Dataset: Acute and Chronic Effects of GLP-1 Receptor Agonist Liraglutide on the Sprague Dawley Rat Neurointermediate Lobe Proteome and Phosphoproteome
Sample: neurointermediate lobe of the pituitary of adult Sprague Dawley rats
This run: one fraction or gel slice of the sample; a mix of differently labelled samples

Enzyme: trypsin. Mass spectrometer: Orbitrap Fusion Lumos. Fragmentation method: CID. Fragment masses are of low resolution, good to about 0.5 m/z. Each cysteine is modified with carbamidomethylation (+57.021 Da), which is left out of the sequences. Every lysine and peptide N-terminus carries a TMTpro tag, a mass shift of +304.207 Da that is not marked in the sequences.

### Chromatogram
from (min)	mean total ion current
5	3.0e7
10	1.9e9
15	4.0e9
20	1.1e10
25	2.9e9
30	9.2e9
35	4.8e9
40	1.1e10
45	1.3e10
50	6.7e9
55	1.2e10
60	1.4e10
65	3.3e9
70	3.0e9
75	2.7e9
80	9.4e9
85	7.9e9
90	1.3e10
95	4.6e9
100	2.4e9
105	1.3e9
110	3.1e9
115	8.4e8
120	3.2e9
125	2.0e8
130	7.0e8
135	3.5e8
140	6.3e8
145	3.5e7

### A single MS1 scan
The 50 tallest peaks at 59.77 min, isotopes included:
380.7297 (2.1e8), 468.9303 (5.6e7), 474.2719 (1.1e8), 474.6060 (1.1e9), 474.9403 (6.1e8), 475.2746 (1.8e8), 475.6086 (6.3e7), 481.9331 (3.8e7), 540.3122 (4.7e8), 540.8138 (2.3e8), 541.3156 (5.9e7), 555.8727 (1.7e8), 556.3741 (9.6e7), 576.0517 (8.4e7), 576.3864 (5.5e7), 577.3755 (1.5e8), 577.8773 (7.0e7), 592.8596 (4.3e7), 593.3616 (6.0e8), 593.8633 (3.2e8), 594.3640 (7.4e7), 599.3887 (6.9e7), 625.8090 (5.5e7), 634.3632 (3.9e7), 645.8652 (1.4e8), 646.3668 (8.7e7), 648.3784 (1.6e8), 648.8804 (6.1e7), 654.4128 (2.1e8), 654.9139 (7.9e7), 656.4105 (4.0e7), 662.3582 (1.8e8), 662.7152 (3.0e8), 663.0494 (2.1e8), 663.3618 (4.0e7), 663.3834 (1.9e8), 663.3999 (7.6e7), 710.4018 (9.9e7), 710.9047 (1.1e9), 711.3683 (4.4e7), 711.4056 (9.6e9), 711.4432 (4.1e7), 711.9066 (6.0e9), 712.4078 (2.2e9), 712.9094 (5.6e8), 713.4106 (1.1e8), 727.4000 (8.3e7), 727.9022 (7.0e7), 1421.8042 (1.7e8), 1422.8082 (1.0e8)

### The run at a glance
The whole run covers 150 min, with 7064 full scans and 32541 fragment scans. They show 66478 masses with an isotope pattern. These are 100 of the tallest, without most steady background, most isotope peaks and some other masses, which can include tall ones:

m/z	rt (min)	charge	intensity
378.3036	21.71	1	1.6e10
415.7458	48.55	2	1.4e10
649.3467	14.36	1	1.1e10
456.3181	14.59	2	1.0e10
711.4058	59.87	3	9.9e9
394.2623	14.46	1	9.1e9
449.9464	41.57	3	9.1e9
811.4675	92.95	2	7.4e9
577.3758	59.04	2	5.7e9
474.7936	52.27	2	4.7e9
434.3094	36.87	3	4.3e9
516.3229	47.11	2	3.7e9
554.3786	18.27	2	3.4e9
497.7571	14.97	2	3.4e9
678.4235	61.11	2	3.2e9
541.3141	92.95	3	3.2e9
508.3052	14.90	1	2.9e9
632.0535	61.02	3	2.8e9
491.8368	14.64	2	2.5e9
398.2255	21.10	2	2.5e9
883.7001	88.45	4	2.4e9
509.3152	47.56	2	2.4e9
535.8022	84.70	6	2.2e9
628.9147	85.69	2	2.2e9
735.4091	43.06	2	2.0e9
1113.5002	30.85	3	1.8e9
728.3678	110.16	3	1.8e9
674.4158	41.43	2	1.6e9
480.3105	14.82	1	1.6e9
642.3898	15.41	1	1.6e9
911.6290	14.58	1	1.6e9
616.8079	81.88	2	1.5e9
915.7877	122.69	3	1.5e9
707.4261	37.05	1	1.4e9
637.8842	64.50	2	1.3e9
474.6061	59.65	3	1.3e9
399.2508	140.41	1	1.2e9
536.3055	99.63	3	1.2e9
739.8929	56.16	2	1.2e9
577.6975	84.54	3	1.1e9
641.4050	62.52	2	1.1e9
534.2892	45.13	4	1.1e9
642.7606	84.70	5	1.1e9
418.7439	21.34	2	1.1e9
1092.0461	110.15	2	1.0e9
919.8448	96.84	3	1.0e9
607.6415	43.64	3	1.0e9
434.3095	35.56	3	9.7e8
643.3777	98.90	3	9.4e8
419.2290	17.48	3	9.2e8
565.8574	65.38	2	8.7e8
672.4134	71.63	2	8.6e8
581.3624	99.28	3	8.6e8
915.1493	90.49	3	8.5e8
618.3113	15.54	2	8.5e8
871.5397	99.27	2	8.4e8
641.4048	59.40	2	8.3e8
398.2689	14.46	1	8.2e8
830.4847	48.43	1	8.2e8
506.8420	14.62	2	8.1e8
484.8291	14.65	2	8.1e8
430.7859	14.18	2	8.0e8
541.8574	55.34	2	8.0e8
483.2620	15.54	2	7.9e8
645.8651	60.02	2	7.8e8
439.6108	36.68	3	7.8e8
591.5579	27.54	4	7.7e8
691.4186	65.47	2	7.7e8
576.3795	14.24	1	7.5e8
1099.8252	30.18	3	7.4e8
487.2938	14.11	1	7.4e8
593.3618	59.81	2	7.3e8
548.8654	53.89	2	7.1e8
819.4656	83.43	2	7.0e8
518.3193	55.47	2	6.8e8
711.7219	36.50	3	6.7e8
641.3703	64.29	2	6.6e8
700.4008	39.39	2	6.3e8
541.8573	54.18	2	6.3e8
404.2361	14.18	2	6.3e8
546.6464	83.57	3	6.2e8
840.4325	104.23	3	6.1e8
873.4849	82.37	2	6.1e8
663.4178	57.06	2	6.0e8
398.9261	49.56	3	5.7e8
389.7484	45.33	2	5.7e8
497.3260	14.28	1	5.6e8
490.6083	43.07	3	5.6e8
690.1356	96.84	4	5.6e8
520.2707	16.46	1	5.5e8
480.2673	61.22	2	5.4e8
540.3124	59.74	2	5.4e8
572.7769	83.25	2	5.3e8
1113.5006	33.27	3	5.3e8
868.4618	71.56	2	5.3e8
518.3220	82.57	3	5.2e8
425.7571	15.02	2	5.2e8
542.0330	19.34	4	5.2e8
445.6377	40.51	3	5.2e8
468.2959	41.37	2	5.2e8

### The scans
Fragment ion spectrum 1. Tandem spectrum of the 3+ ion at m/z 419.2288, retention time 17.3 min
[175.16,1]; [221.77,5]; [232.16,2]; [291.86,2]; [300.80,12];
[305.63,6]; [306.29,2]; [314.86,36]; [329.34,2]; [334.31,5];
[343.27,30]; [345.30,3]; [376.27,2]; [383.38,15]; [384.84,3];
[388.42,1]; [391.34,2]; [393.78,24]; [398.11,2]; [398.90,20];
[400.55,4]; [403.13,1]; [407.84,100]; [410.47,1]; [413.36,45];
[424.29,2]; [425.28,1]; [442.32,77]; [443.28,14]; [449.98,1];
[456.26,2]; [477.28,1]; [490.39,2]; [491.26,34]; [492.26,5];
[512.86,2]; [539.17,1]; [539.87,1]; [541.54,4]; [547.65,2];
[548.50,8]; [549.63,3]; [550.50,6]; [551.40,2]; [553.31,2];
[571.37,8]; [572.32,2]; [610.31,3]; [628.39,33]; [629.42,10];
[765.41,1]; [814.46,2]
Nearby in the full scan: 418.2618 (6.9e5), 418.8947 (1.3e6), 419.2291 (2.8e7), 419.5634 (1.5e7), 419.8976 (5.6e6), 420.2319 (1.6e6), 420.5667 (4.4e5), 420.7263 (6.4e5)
Hits: {"ADHGEPIGR": 0.99}
Source protein: Heat shock protein HSP 90-beta (Hsp90ab1, P34058)
Assigned peaks: y3 +IGR at 345.30, y4 +P at 442.32, y4^2 at 221.77, y5 +E at 571.37, y7 +HG at 765.41, y7^2 at 383.38, b2 +AD at 491.26, b4^2 +HG at 343.27, b5 +E at 814.46, b5^2 at 407.84, b6^2 +P at 456.26, b8^2 +IG at 541.54, b4-H2O^2 at 334.31, b5-H2O^2 at 398.90, y6^2 or b3^2 at 314.86, y6 or b3 at 628.39, parent-H2O^3 at 413.36, y4 M+1 at 443.28, b2 M+1 at 492.26, y5 M+1 at 572.32

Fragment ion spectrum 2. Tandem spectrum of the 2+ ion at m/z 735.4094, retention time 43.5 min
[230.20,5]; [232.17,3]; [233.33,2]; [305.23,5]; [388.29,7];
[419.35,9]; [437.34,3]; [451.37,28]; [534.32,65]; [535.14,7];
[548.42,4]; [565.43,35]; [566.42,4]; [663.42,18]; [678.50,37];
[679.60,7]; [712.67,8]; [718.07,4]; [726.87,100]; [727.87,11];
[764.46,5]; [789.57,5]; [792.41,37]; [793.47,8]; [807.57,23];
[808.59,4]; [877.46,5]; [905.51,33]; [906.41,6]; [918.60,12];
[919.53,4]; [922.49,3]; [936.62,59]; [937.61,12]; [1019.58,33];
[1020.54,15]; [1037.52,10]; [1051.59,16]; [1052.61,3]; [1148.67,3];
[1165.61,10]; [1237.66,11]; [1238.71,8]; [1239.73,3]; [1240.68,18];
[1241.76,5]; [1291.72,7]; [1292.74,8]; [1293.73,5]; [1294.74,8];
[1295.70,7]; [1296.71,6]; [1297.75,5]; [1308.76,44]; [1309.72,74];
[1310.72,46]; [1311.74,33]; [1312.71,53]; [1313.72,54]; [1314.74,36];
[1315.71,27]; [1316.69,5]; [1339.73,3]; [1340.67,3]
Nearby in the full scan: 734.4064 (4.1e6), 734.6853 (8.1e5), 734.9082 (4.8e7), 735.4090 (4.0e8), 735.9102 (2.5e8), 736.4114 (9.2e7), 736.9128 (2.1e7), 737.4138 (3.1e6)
Hits: {"NDEELNK": 0.99}
Source protein: Histone H2A type 1-C (P0C169) (or a close relative)
Assigned peaks: y1 +K at 451.37, y2 +N at 565.43, y3 +L at 678.50, y4 +E at 807.57, y5 +E at 936.62, y6 +D at 1051.59, b1 +N at 419.35, b2 +D at 534.32, b3 +E at 663.42, b4 +E at 792.41, b5 +L at 905.51, b6 +N at 1019.58, y2-NH3 at 548.42, y4-H2O at 789.57, y5-H2O at 918.60, a4 at 764.46, a5 at 877.46, parent-H2O^2 at 726.87, b2 M+1 at 535.14, y2 M+1 at 566.42, y3 M+1 at 679.60, b4 M+1 at 793.47, y4 M+1 at 808.59, b5 M+1 at 906.41, y5 M+1 at 937.61, b6 M+1 at 1020.54, y6 M+1 at 1052.61

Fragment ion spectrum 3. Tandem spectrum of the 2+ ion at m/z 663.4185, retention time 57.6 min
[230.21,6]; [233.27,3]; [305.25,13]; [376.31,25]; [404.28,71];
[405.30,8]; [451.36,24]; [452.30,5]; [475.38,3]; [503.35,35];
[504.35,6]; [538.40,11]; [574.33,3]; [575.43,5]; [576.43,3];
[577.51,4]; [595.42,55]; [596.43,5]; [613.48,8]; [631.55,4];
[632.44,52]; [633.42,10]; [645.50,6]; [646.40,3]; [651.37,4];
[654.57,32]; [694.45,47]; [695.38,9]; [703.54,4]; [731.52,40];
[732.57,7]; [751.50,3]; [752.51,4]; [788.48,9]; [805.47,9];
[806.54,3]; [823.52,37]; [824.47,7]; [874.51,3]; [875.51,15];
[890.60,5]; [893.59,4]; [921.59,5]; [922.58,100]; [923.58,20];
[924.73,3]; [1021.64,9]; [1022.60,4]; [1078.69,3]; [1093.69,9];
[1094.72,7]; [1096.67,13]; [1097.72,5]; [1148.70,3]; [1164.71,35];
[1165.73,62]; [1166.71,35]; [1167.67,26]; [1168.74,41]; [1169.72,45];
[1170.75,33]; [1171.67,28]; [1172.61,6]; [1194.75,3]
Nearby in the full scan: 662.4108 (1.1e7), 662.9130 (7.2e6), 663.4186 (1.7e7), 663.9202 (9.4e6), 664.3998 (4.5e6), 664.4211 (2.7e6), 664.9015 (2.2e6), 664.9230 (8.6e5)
Hits: {"VVEVGSK": 0.99}
Source protein: Pyruvate kinase PKM (Pkm, P11980)
Assigned peaks: y1 +K at 451.36, y2 +S at 538.40, y3 +G at 595.42, y4 +V at 694.45, y5 +E at 823.52, y6 +V at 922.58, b1 +V at 404.28, b2 +V at 503.35, b3 +E at 632.44, b4 +V at 731.52, b5 +G at 788.48, b6 +S at 875.51, y5-H2O at 805.47, a1 at 376.31, a2 at 475.38, a4 at 703.54, parent-H2O^2 at 654.57, b1 M+1 at 405.30, y1 M+1 at 452.30, b2 M+1 at 504.35, y3 M+1 at 596.43, b3 M+1 at 633.42, y4 M+1 at 695.38, b4 M+1 at 732.57, y5 M+1 at 824.47, y6 M+1 at 923.58

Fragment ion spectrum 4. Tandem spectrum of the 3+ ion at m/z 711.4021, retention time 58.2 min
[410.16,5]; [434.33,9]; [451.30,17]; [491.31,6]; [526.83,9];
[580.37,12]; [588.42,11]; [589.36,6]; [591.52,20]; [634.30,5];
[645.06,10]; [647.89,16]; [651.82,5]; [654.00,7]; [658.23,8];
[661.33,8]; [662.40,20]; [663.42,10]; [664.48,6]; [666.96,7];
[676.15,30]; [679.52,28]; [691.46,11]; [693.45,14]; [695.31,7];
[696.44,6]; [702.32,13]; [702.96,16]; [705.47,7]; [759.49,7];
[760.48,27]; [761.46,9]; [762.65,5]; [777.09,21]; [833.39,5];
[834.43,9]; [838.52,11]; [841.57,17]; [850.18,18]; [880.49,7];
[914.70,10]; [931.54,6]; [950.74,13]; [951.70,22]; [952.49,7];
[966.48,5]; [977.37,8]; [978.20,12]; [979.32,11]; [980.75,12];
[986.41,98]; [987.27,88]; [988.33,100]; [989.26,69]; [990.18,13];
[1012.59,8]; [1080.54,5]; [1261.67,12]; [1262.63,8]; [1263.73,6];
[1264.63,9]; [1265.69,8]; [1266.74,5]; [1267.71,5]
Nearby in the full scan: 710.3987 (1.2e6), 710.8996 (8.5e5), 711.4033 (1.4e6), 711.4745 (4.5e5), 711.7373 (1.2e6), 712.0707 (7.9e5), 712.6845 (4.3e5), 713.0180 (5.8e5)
Hits: {"EGKEELEEEK": 0.99}
Source protein: Rhomboid-related protein 2 (Rhbdl2, A0ABK0LN46)
Assigned peaks: y1 +K at 451.30, y2 +E at 580.37, y4 +EE at 838.52, y5 +L at 951.70, y6 +E at 1080.54, y9^2 +GKE at 850.18, b1 +E at 434.33, b2 +G at 491.31, b4^2 +KE at 526.83, b5^2 +E at 591.52, b6^2 +L at 647.89, b8^2 +EE at 777.09, y3-H2O at 691.46

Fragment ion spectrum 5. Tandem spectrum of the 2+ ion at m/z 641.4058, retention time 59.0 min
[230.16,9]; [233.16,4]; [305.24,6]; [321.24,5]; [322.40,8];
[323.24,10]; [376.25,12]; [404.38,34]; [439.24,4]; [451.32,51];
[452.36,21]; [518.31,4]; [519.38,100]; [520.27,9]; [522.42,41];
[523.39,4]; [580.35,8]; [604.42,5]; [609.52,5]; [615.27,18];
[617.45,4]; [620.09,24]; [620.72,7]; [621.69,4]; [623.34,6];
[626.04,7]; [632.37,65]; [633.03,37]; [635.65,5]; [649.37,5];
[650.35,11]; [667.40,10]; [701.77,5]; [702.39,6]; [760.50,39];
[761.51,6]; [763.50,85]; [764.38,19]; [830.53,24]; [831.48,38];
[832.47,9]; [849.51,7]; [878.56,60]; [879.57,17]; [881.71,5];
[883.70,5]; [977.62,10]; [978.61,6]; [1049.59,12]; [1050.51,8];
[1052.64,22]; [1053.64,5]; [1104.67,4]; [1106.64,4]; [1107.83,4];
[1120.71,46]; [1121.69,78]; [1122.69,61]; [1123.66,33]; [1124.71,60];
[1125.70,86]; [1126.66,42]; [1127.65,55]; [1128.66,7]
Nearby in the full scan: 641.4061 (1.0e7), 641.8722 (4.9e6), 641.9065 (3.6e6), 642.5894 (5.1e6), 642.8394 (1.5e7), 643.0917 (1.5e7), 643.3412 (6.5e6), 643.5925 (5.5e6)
Hits: {"VDLAGAK": 0.90}
Source protein: Septin-9 (Septin9, Q9QZR6)
Assigned peaks: y1 +K at 451.32, y2 +A at 522.42, y4 +AG at 650.35, y5 +L at 763.50, y6 +D at 878.56, b1 +V at 404.38, b2 +D at 519.38, b5 +LAG at 760.50, b6 +A at 831.48, a1 at 376.25, a3 at 604.42, y1 M+1 at 452.36, b2 M+1 at 520.27, y2 M+1 at 523.39, b5 M+1 at 761.51, y5 M+1 at 764.38, b6 M+1 at 832.47, y6 M+1 at 879.57

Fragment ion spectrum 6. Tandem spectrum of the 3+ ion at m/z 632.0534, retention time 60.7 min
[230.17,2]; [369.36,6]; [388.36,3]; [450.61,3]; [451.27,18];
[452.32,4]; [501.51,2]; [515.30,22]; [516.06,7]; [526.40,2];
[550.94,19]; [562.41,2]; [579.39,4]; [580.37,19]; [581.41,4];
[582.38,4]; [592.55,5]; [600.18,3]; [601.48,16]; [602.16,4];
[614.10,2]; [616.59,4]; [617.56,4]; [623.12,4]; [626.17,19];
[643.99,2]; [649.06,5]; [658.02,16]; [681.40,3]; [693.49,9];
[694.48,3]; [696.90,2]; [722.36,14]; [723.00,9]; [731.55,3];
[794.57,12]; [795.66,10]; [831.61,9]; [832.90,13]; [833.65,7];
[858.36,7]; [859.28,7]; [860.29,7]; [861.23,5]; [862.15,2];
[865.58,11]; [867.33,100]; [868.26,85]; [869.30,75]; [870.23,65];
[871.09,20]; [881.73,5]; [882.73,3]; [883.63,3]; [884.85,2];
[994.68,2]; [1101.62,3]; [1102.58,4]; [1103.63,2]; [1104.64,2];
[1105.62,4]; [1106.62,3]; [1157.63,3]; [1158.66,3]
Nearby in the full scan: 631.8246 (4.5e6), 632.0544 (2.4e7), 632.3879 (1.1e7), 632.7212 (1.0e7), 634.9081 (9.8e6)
Hits: {"KYEATLEK": 0.99}
Source protein: Albumin (Alb, P02770)
Assigned peaks: y1 +K at 451.27, y2 +E at 580.37, y3 +L at 693.49, y4 +T at 794.57, y5 +A at 865.58, y6 +E at 994.68, y7 +Y at 1157.63, y7^2 at 579.39, b1^2 +K at 369.36, b3^2 +YE at 515.30, b4^2 +A at 550.94, b5^2 +T at 601.48, b6^2 +L at 658.02, b7^2 +E at 722.36, y2-H2O at 562.41, b2-NH3 at 883.63, parent-H2O^3 at 626.17, y1 M+1 at 452.32, y2 M+1 at 581.41, y3 M+1 at 694.48, y7 M+1 at 1158.66

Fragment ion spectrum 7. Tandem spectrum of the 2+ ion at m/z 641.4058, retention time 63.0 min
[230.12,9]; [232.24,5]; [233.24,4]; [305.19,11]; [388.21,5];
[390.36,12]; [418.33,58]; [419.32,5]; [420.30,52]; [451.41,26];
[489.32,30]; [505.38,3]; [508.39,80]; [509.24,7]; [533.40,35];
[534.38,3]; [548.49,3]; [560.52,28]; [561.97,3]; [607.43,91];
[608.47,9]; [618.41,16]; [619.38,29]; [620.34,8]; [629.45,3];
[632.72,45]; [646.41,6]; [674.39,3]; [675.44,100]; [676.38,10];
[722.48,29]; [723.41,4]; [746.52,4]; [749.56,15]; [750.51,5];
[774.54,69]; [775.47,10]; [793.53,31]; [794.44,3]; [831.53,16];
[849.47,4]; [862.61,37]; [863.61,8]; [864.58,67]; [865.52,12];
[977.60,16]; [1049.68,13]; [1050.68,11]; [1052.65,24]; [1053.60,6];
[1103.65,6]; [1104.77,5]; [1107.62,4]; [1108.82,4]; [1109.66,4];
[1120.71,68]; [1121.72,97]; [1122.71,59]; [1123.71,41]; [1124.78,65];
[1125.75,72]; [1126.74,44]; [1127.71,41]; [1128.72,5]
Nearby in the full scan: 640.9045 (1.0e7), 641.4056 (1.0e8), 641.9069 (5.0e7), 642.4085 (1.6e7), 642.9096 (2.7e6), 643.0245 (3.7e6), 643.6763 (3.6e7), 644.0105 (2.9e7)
Hits: {"LAADVGK": 0.99}
Source protein: ADP/ATP translocase 1 (Slc25a4, Q05962) (or a close relative)
Assigned peaks: y1 +K at 451.41, y2 +G at 508.39, y3 +V at 607.43, y4 +D at 722.48, y5 +A at 793.53, y6 +A at 864.58, b1 +L at 418.33, b2 +A at 489.32, b3 +A at 560.52, b4 +D at 675.44, b5 +V at 774.54, b6 +G at 831.53, a1 at 390.36, a5 at 746.52, parent-H2O^2 at 632.72, b1 M+1 at 419.32, y2 M+1 at 509.24, y3 M+1 at 608.47, b4 M+1 at 676.38, y4 M+1 at 723.41, y5 M+1 at 794.44, y6 M+1 at 865.52

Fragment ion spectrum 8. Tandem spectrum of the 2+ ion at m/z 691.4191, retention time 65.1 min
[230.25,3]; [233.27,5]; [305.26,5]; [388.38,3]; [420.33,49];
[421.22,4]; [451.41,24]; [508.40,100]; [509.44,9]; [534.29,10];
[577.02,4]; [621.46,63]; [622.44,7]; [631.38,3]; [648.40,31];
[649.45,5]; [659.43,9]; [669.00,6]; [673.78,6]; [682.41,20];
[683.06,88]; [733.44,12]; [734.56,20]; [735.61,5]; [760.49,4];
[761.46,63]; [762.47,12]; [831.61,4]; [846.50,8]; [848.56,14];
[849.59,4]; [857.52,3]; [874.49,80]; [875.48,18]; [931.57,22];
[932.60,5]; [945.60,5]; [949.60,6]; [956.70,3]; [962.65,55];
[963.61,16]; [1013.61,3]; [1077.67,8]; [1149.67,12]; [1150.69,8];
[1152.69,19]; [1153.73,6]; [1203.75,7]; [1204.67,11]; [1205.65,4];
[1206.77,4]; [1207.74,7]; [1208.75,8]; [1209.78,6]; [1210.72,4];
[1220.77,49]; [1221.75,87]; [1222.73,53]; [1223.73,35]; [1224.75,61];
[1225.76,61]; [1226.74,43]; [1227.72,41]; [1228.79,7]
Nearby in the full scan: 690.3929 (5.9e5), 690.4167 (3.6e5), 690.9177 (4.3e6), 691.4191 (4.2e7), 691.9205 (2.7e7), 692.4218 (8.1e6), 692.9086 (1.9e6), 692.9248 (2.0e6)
Hits: {"DNNLLGK": 0.99}
Source protein: Heat shock cognate 71 kDa protein (Hspa8, P63018) (or a close relative)
Assigned peaks: y1 +K at 451.41, y2 +G at 508.40, y3 +L at 621.46, y4 +L at 734.56, y5 +N at 848.56, y6 +N at 962.65, b1 +D at 420.33, b2 +N at 534.29, b3 +N at 648.40, b4 +L at 761.46, b5 +L at 874.49, b6 +G at 931.57, y5-NH3 at 831.61, y6-NH3 at 945.60, b3-NH3 at 631.38, b5-NH3 at 857.52, a4 at 733.44, a5 at 846.50, parent-H2O^2 at 682.41, b1 M+1 at 421.22, y2 M+1 at 509.44, y3 M+1 at 622.44, b3 M+1 at 649.45, y4 M+1 at 735.61, b4 M+1 at 762.47, y5 M+1 at 849.59, b5 M+1 at 875.48, b6 M+1 at 932.60, y6 M+1 at 963.61

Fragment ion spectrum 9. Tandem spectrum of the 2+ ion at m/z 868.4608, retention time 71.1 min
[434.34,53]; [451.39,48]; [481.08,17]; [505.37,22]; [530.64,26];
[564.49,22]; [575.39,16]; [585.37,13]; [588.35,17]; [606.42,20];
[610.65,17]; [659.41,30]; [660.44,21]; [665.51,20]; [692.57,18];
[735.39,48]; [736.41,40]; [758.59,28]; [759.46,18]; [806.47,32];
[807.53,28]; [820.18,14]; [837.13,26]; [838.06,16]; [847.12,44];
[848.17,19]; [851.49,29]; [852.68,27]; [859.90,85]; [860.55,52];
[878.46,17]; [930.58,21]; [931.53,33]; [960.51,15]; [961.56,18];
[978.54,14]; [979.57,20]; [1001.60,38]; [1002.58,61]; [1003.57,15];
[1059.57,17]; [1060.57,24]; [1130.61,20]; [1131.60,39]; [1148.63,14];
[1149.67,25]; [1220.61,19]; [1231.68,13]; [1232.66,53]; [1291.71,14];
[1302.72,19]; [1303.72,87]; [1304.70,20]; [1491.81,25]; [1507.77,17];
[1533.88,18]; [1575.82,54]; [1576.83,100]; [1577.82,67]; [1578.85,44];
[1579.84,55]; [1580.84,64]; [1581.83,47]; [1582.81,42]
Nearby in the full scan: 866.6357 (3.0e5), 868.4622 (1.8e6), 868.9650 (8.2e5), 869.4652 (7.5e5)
Hits: {"EATEAATVAAAAEAR": 0.99}
Source protein: Synaptic vesicle membrane protein VAT-1 homolog (Vat1, Q3MIE4)
Assigned peaks: y7 at 659.41, y8 +V at 758.59, y10 +AT at 930.58, y11 +A at 1001.60, y12 +E at 1130.61, y13 +T at 1231.68, y14 +A at 1302.72, b1 +E at 434.34, b2 +A at 505.37, b3 +T at 606.42, b4 +E at 735.39, b5 +A at 806.47, b7 +AT at 978.54, b9 +VA at 1148.63, b7-H2O at 960.51, b8-H2O at 1059.57, a14 at 1533.88, y6 or b3-H2O at 588.35, parent-H2O^2 at 859.90

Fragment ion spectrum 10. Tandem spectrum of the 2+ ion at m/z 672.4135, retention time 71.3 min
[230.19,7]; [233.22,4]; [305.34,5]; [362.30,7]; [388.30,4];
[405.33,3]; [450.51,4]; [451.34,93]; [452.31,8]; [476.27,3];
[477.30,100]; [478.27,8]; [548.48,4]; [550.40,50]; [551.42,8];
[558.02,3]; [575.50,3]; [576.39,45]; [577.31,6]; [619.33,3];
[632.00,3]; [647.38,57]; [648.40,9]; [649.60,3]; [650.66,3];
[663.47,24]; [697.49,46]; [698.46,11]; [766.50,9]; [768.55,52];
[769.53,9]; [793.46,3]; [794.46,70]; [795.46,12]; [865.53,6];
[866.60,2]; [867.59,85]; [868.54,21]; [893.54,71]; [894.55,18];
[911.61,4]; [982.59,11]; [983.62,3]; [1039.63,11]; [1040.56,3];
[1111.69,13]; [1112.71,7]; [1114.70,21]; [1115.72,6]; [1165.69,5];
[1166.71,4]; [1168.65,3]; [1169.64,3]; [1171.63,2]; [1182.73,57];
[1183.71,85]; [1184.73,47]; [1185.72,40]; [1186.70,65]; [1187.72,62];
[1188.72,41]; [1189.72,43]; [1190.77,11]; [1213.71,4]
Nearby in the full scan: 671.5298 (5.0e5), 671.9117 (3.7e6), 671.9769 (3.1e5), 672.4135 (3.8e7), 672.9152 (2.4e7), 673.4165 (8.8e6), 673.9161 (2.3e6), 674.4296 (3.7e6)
Hits: {"GDVAFVK": 0.99}
Source protein: Serotransferrin (Tf, P12346)
Assigned peaks: y1 +K at 451.34, y2 +V at 550.40, y3 +F at 697.49, y4 +A at 768.55, y5 +V at 867.59, y6 +D at 982.59, b1 +G at 362.30, b2 +D at 477.30, b3 +V at 576.39, b4 +A at 647.38, b5 +F at 794.46, b6 +V at 893.54, a3 at 548.48, a5 at 766.50, a6 at 865.53, parent-H2O^2 at 663.47, y1 M+1 at 452.31, b2 M+1 at 478.27, y2 M+1 at 551.42, b3 M+1 at 577.31, b4 M+1 at 648.40, y3 M+1 at 698.46, y4 M+1 at 769.53, b5 M+1 at 795.46, y5 M+1 at 868.54, b6 M+1 at 894.55, y6 M+1 at 983.62

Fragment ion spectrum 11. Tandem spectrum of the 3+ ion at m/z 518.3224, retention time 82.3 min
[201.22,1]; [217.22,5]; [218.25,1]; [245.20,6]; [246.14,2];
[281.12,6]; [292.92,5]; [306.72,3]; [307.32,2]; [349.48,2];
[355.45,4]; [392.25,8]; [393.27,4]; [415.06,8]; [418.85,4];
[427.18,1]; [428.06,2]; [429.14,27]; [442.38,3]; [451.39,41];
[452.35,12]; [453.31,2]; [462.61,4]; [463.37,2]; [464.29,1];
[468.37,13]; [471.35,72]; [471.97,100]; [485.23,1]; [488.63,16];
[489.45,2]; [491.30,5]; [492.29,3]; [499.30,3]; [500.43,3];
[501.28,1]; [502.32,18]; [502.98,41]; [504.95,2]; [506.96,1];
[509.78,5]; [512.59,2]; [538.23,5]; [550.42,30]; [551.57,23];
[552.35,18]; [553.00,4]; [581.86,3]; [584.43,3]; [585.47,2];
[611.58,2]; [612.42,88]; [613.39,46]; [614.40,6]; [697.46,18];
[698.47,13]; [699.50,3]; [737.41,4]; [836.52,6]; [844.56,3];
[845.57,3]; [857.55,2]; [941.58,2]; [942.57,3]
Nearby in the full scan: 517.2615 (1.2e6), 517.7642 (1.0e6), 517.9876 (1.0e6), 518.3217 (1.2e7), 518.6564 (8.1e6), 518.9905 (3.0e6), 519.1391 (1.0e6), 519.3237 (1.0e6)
Hits: {"HGIPFFVK": 0.99}
Source protein: Alpha-1-inhibitor 3 (A1i3, P14046) (or a close relative)
Assigned peaks: y1 +K at 451.39, y2 +V at 550.42, y3 +F at 697.46, y4 +F at 844.56, y5 +P at 941.58, b1 +H at 442.38, b2 +G at 499.30, b3 +I at 612.42, b4^2 +P at 355.45, b5^2 +F at 429.14, b6^2 +F at 502.32, a3 at 584.43, a2 or y5^2 at 471.35, y1 M+1 at 452.35, b3 M+1 at 613.39

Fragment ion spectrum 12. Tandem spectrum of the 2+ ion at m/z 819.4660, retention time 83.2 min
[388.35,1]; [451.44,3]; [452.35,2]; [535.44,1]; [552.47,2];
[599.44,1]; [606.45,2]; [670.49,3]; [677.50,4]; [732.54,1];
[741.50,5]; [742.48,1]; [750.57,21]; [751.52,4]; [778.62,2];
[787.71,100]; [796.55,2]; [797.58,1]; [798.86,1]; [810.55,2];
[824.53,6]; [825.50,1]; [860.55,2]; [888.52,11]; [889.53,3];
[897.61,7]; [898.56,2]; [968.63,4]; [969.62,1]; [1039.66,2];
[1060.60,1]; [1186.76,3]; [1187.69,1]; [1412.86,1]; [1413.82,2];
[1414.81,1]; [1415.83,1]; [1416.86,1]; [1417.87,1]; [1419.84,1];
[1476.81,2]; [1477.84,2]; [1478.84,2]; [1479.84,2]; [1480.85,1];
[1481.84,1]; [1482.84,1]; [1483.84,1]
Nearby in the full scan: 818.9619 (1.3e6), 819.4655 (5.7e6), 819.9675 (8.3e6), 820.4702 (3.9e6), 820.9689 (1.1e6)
Hits: {"M[Oxidation]FAAFPTTK": 0.99}
Source protein: Hemoglobin subunit alpha-1/2 (Hba1, P01946) (or a close relative)
Assigned peaks: y1 +K at 451.44, y2 +T at 552.47, y4 +PT at 750.57, y5 +F at 897.61, y6 +A at 968.63, y7 +A at 1039.66, y8 +F at 1186.76, b3 +M[Oxidation]FA at 670.49, b4 +A at 741.50, b5 +F at 888.52, b4 M+1 at 742.48, y4 M+1 at 751.52, b5 M+1 at 889.53, y5 M+1 at 898.56, y6 M+1 at 969.62

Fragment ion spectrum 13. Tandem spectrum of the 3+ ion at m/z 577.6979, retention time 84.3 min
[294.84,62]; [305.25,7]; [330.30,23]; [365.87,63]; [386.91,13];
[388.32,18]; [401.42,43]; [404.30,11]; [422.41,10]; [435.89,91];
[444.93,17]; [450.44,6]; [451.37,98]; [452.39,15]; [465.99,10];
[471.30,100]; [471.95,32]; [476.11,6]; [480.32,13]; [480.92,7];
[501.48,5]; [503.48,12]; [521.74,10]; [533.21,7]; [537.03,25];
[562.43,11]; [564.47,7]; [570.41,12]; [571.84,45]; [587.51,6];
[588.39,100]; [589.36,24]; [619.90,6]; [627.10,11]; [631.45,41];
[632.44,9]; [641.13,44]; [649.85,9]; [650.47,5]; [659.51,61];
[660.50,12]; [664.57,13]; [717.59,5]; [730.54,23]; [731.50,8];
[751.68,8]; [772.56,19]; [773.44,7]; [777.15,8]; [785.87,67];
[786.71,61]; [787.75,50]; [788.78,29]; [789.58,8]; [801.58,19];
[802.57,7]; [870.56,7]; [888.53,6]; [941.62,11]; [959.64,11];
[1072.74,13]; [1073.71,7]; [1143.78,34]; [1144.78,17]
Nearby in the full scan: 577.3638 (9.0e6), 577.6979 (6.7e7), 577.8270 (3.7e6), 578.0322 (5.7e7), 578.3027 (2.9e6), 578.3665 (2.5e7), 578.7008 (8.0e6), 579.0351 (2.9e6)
Hits: {"VVAGVASALAHK": 0.99}
Source protein: Hemoglobin subunit beta-1 (Hbb, P02091) (or a close relative)
Assigned peaks: y1 +K at 451.37, y2 +H at 588.39, y2^2 at 294.84, y3 +A at 659.51, y3^2 at 330.30, y4 +L at 772.56, y5^2 +A at 422.41, y6^2 +S at 465.99, y7^2 +A at 501.48, y11^2 at 664.57, b1 +V at 404.30, b2 +V at 503.48, b4 +AG at 631.45, b5 +V at 730.54, b6 +A at 801.58, b6^2 at 401.42, b7 +S at 888.53, b7^2 at 444.93, b8 +A at 959.64, b8^2 at 480.32, b9 +L at 1072.74, b9^2 at 537.03, b10 +A at 1143.78, b11^2 +H at 641.13, b7-H2O at 870.56, b7-H2O^2 at 435.89, b8-H2O at 941.62, b8-H2O^2 at 471.30, y4^2 or y9^3 at 386.91, y2-H2O or y9-H2O^2 at 570.41, parent-H2O^3 at 571.84, y1 M+1 at 452.39, y2 M+1 at 589.36, b4 M+1 at 632.44, y3 M+1 at 660.50, b5 M+1 at 731.50, y4 M+1 at 773.44, b6 M+1 at 802.57, b9 M+1 at 1073.71, b10 M+1 at 1144.78

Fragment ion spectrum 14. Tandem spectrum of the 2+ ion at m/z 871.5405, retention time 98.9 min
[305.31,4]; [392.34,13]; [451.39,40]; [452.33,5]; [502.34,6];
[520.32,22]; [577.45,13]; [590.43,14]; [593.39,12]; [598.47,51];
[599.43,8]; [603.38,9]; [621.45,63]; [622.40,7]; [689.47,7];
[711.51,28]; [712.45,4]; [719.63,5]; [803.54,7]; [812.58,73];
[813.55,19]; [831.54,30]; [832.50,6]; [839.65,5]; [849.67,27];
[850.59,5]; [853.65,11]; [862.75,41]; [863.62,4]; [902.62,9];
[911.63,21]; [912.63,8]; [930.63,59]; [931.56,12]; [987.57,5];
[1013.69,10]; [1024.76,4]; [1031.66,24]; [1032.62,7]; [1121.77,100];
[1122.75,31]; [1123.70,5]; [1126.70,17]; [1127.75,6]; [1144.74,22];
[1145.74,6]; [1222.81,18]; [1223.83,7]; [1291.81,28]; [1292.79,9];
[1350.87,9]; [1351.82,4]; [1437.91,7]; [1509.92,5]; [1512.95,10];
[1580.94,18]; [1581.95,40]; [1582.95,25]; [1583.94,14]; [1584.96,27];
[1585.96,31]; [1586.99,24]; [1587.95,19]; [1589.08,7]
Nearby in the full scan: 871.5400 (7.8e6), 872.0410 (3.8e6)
Hits: {"SQTPLVTLFK": 0.99}
Source protein: Pro-opiomelanocortin (Pomc, A6HAG4)
Assigned peaks: y1 +K at 451.39, y2 +F at 598.47, y3 +L at 711.51, y4 +T at 812.58, y5 +V at 911.63, y6 +L at 1024.76, y7 +P at 1121.77, y8 +T at 1222.81, y9 +Q at 1350.87, b1 +S at 392.34, b2 +Q at 520.32, b3 +T at 621.45, b5 +PL at 831.54, b6 +V at 930.63, b7 +T at 1031.66, b8 +L at 1144.74, b9 +F at 1291.81, b2-H2O at 502.34, b3-H2O at 603.38, b7-H2O at 1013.69, b8-H2O at 1126.70, a3 at 593.39, a5 at 803.54, a6 at 902.62, parent-H2O^2 at 862.75, y1 M+1 at 452.33, y2 M+1 at 599.43, b3 M+1 at 622.40, y3 M+1 at 712.45, b5 M+1 at 832.50, b6 M+1 at 931.56, b7 M+1 at 1032.62, y7 M+1 at 1122.75, b8 M+1 at 1145.74, y8 M+1 at 1223.83, b9 M+1 at 1292.79, y9 M+1 at 1351.82

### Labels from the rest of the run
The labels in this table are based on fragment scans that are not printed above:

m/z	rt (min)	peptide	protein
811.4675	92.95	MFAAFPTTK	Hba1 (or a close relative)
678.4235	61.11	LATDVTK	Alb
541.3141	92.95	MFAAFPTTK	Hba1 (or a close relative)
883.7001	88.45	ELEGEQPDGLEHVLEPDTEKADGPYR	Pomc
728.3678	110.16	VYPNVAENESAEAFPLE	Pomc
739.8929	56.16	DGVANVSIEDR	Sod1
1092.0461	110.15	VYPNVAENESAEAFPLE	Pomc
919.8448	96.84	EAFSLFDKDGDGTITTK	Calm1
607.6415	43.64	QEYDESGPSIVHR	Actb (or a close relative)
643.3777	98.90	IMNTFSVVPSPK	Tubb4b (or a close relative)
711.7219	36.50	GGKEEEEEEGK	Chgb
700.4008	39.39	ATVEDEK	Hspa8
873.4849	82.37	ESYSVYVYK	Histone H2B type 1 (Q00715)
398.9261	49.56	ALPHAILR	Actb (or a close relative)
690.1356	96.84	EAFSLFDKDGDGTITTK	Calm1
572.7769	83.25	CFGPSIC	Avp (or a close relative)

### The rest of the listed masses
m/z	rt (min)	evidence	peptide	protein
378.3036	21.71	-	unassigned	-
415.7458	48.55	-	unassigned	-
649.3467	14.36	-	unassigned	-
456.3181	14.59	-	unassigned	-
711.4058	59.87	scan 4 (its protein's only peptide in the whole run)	EGKEELEEEK	Rhbdl2 (rests on one peptide)
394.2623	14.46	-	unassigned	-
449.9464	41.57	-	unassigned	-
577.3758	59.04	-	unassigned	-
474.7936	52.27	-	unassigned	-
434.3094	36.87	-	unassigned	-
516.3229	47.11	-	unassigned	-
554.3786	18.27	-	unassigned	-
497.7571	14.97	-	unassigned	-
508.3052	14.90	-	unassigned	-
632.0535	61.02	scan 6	KYEATLEK	Alb
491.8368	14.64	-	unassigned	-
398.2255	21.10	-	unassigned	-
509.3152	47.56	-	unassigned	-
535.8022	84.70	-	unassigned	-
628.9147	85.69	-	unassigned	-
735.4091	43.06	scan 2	NDEELNK	Histone H2A type 1-C (P0C169) (or a close relative)
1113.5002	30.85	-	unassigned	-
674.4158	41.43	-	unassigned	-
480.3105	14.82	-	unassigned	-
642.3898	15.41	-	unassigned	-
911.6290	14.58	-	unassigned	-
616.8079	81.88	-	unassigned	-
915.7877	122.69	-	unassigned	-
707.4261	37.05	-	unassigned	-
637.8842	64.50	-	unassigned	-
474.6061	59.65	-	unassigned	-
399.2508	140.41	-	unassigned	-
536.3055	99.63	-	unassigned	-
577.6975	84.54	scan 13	VVAGVASALAHK	Hbb (or a close relative)
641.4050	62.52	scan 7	LAADVGK	Slc25a4 (or a close relative)
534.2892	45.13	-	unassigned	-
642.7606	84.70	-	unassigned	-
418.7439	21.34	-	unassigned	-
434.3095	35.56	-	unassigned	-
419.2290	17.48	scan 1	ADHGEPIGR	Hsp90ab1
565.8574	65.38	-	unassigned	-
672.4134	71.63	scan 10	GDVAFVK	Tf
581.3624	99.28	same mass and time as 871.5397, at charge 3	SQTPLVTLFK	Pomc
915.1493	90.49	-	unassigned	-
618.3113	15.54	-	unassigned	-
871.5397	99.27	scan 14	SQTPLVTLFK	Pomc
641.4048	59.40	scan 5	VDLAGAK	Septin9
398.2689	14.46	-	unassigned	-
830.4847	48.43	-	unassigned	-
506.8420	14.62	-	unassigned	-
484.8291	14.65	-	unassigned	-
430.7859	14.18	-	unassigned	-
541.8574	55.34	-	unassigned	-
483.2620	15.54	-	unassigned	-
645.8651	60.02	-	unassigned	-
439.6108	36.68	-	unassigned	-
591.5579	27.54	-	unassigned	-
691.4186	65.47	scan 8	DNNLLGK	Hspa8 (or a close relative)
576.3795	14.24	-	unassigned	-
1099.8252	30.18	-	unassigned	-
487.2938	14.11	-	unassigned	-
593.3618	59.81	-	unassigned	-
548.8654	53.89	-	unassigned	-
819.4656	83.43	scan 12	M[Oxidation]FAAFPTTK	Hba1 (or a close relative)
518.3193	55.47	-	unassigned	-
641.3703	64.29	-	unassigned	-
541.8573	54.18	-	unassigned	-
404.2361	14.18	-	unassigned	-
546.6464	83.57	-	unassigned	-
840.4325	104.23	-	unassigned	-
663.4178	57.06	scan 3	VVEVGSK	Pkm
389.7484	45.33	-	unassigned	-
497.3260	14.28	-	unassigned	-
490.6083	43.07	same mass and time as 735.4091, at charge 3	NDEELNK	Histone H2A type 1-C (P0C169) (or a close relative)
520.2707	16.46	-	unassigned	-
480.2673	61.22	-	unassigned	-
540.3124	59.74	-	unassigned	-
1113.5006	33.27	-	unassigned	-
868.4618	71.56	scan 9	EATEAATVAAAAEAR	Vat1
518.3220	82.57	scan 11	HGIPFFVK	A1i3 (or a close relative)
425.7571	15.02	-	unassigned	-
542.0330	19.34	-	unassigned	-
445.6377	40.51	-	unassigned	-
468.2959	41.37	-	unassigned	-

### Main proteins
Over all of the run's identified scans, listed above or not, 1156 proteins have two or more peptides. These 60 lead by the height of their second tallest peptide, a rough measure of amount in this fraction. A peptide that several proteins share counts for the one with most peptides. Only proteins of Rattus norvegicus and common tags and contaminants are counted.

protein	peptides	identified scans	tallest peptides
Albumin (Alb, P02770)	27	133	3.2e9 2.8e9 4.1e8
Pro-opiomelanocortin (Pomc, A6HAG4)	23	183	2.4e9 1.8e9 8.4e8
Actin, cytoplasmic 1 (Actb, P60711)	22	114	2.9e9 1.0e9 5.7e8
Heat shock cognate 71 kDa protein (Hspa8, P63018)	15	34	7.7e8 6.3e8 3.3e8
Secretogranin-1 (Chgb, O35314)	12	17	6.7e8 4.8e8 4.4e8
Pyruvate kinase PKM (Pkm, P11980)	14	26	6.0e8 4.3e8 2.2e8
Vasopressin-neurophysin 2-copeptin (Avp, P01186)	20	32	5.3e8 4.2e8 6.6e7
Alpha-1-inhibitor 3 (A1i3, P14046)	14	18	5.2e8 3.9e8 1.7e8
Malate dehydrogenase, cytoplasmic (Mdh1, O88989)	6	17	6.4e8 3.9e8 3.7e8
Superoxide dismutase [Cu-Zn] (Sod1, P07632)	4	10	1.2e9 3.8e8 3.5e7
Fructose-bisphosphate aldolase A (Aldoa, P05065)	7	24	3.5e8 2.6e8 8.2e7
Heterogeneous nuclear ribonucleoproteins A2/B1 (Hnrnpa2b1, A7VJC2)	8	22	4.8e8 2.4e8 1.8e8
Synaptic vesicle membrane protein VAT-1 homolog (Vat1, Q3MIE4)	8	24	5.3e8 2.2e8 1.8e8
Endoplasmin (Hsp90b1, Q66HD0)	5	7	2.2e8 2.1e8 1.3e8
Hemoglobin subunit alpha-1/2 (Hba1, P01946)	20	130	7.4e9 1.7e8 8.6e7
Histone H2A type 1-C (P0C169) (or a close relative)	8	13	2.0e9 1.6e8 4.8e7
Elongation factor 2 (Eef2, P05197)	16	21	2.4e8 1.5e8 3.9e7
Vesicle amine transport 1-like (Vat1l, M0R3N4)	7	18	2.0e8 1.5e8 4.3e6
Transitional endoplasmic reticulum ATPase (Vcp, P46462)	12	15	1.6e8 1.5e8 1.1e8
Keratin, type II cytoskeletal 1 (KRT1, P04264, Homo sapiens), a common contaminant	8	12	4.2e8 1.5e8 9.5e6
ATP synthase peripheral stalk subunit OSCP, mitochondrial (Atp5po, Q06647)	2	5	1.5e8 1.4e8
Hemopexin (Hpx, P20059)	5	5	1.6e8 1.3e8 2.0e7
Ubiquitin-like modifier-activating enzyme 1 (Uba1, Q5U300)	7	7	2.2e8 1.2e8 5.3e6
Tubulin beta-4B chain (Tubb4b, Q6P9T8)	14	29	9.4e8 1.1e8 9.2e7
Complement C3 (C3, P01026)	12	12	1.5e8 1.0e8 9.9e7
Alpha-1-antiproteinase (Serpina1, P17475)	4	8	1.4e8 1.0e8 6.5e6
Clathrin heavy chain 1 (Cltc, P11442)	7	11	1.8e8 9.8e7 9.0e7
Ras-related protein Rab-10 (Rab10, P35281)	3	4	1.2e8 9.3e7 3.2e6
Peptidylglycine alpha-amidating monooxygenase (Pam, P14925)	9	12	1.5e8 9.0e7 6.6e7
Clusterin (Clu, P05371)	10	11	1.9e8 9.0e7 2.8e7
Heat shock protein HSP 90-beta (Hsp90ab1, P34058)	8	11	9.2e8 8.3e7 1.3e7
Spectrin beta chain (Sptbn1, A0ABK0L8D0)	21	23	1.5e8 8.1e7 7.9e7
Keratin, type II cytoskeletal 2 epidermal (KRT2, P35908, Homo sapiens), a common contaminant	8	9	2.5e8 6.6e7 8.0e6
Parkinson disease protein 7 homolog (Park7, O88767)	6	7	4.6e8 6.4e7 1.4e7
Phosphoglycerate kinase 1 (Pgk1, P16617)	6	11	2.8e8 6.2e7 1.7e7
Sodium/potassium-transporting ATPase subunit alpha-1 (Atp1a1, P06685)	7	8	2.9e8 6.1e7 5.7e7
Prohibitin-2 (Phb2, Q5XIH7)	6	6	6.4e7 5.7e7 3.3e7
Heterogeneous nuclear ribonucleoprotein M (Hnrnpm, Q62826)	8	8	6.3e7 5.5e7 4.1e7
Fumarate hydratase, mitochondrial (Fh, P14408)	3	3	8.1e7 5.4e7 0
Serotransferrin (Tf, P12346)	11	12	8.6e8 5.3e7 1.4e7
RNA binding motif protein, X-linked-like-1 (Rbmxl1, D4AE41) (or a close relative)	4	6	6.5e7 5.3e7 3.2e7
Spectrin alpha chain, non-erythrocytic 1 (Sptan1, P16086)	14	15	1.2e8 5.2e7 4.6e7
Protein disulfide-isomerase (P4hb, P04785)	5	6	8.9e7 5.2e7 4.3e6
T-complex protein 1 subunit beta (Cct2, Q5XIM9)	5	7	8.9e7 4.9e7 7.7e6
Reticulocalbin-1 (Rcn1, D3ZUB0)	4	5	5.1e7 4.9e7 4.3e7
ADP-ribosylation factor 5 (Arf5, P84083)	2	3	1.7e8 4.9e7
Myosin-9 (Myh9, Q62812)	9	10	6.8e7 4.8e7 1.8e7
Moesin (Msn, O35763)	7	10	1.6e8 4.8e7 3.2e7
Oxytocin-neurophysin 1 (Oxt, P01179)	5	8	4.2e8 4.8e7 4.7e6
Large ribosomal subunit protein P2 (Rplp2, P02401)	3	5	2.1e8 4.5e7 2.4e7
Profilin-1 (Pfn1, P62963)	3	3	5.3e7 4.5e7 5.8e5
Phospholipid-transporting ATPase (Atp8a1, A6JDA0)	7	7	9.0e7 4.4e7 1.1e7
Synapsin-2 (Syn2, Q63537)	5	6	9.6e7 4.3e7 1.8e7
Kinesin-1 heavy chain (Kif5b, Q2PQA9)	3	3	4.5e7 4.3e7 4.0e6
Calmodulin-1 (Calm1, P0DP29)	6	28	1.0e9 4.2e7 1.9e7
Malate dehydrogenase, mitochondrial (Mdh2, P04636)	6	16	1.1e8 4.2e7 1.2e7
Polyadenylate-binding protein 1 (Pabpc1, Q9EPH8)	4	5	4.6e7 4.1e7 2.6e6
4-aminobutyrate aminotransferase, mitochondrial (Abat, P50554)	5	5	4.3e7 4.0e7 5.6e6
Large ribosomal subunit protein eL33 (Rpl35a, P04646)	2	2	3.0e8 4.0e7
Glyceraldehyde-3-phosphate dehydrogenase (Gapdh, P04797)	8	8	4.1e7 3.9e7 1.6e7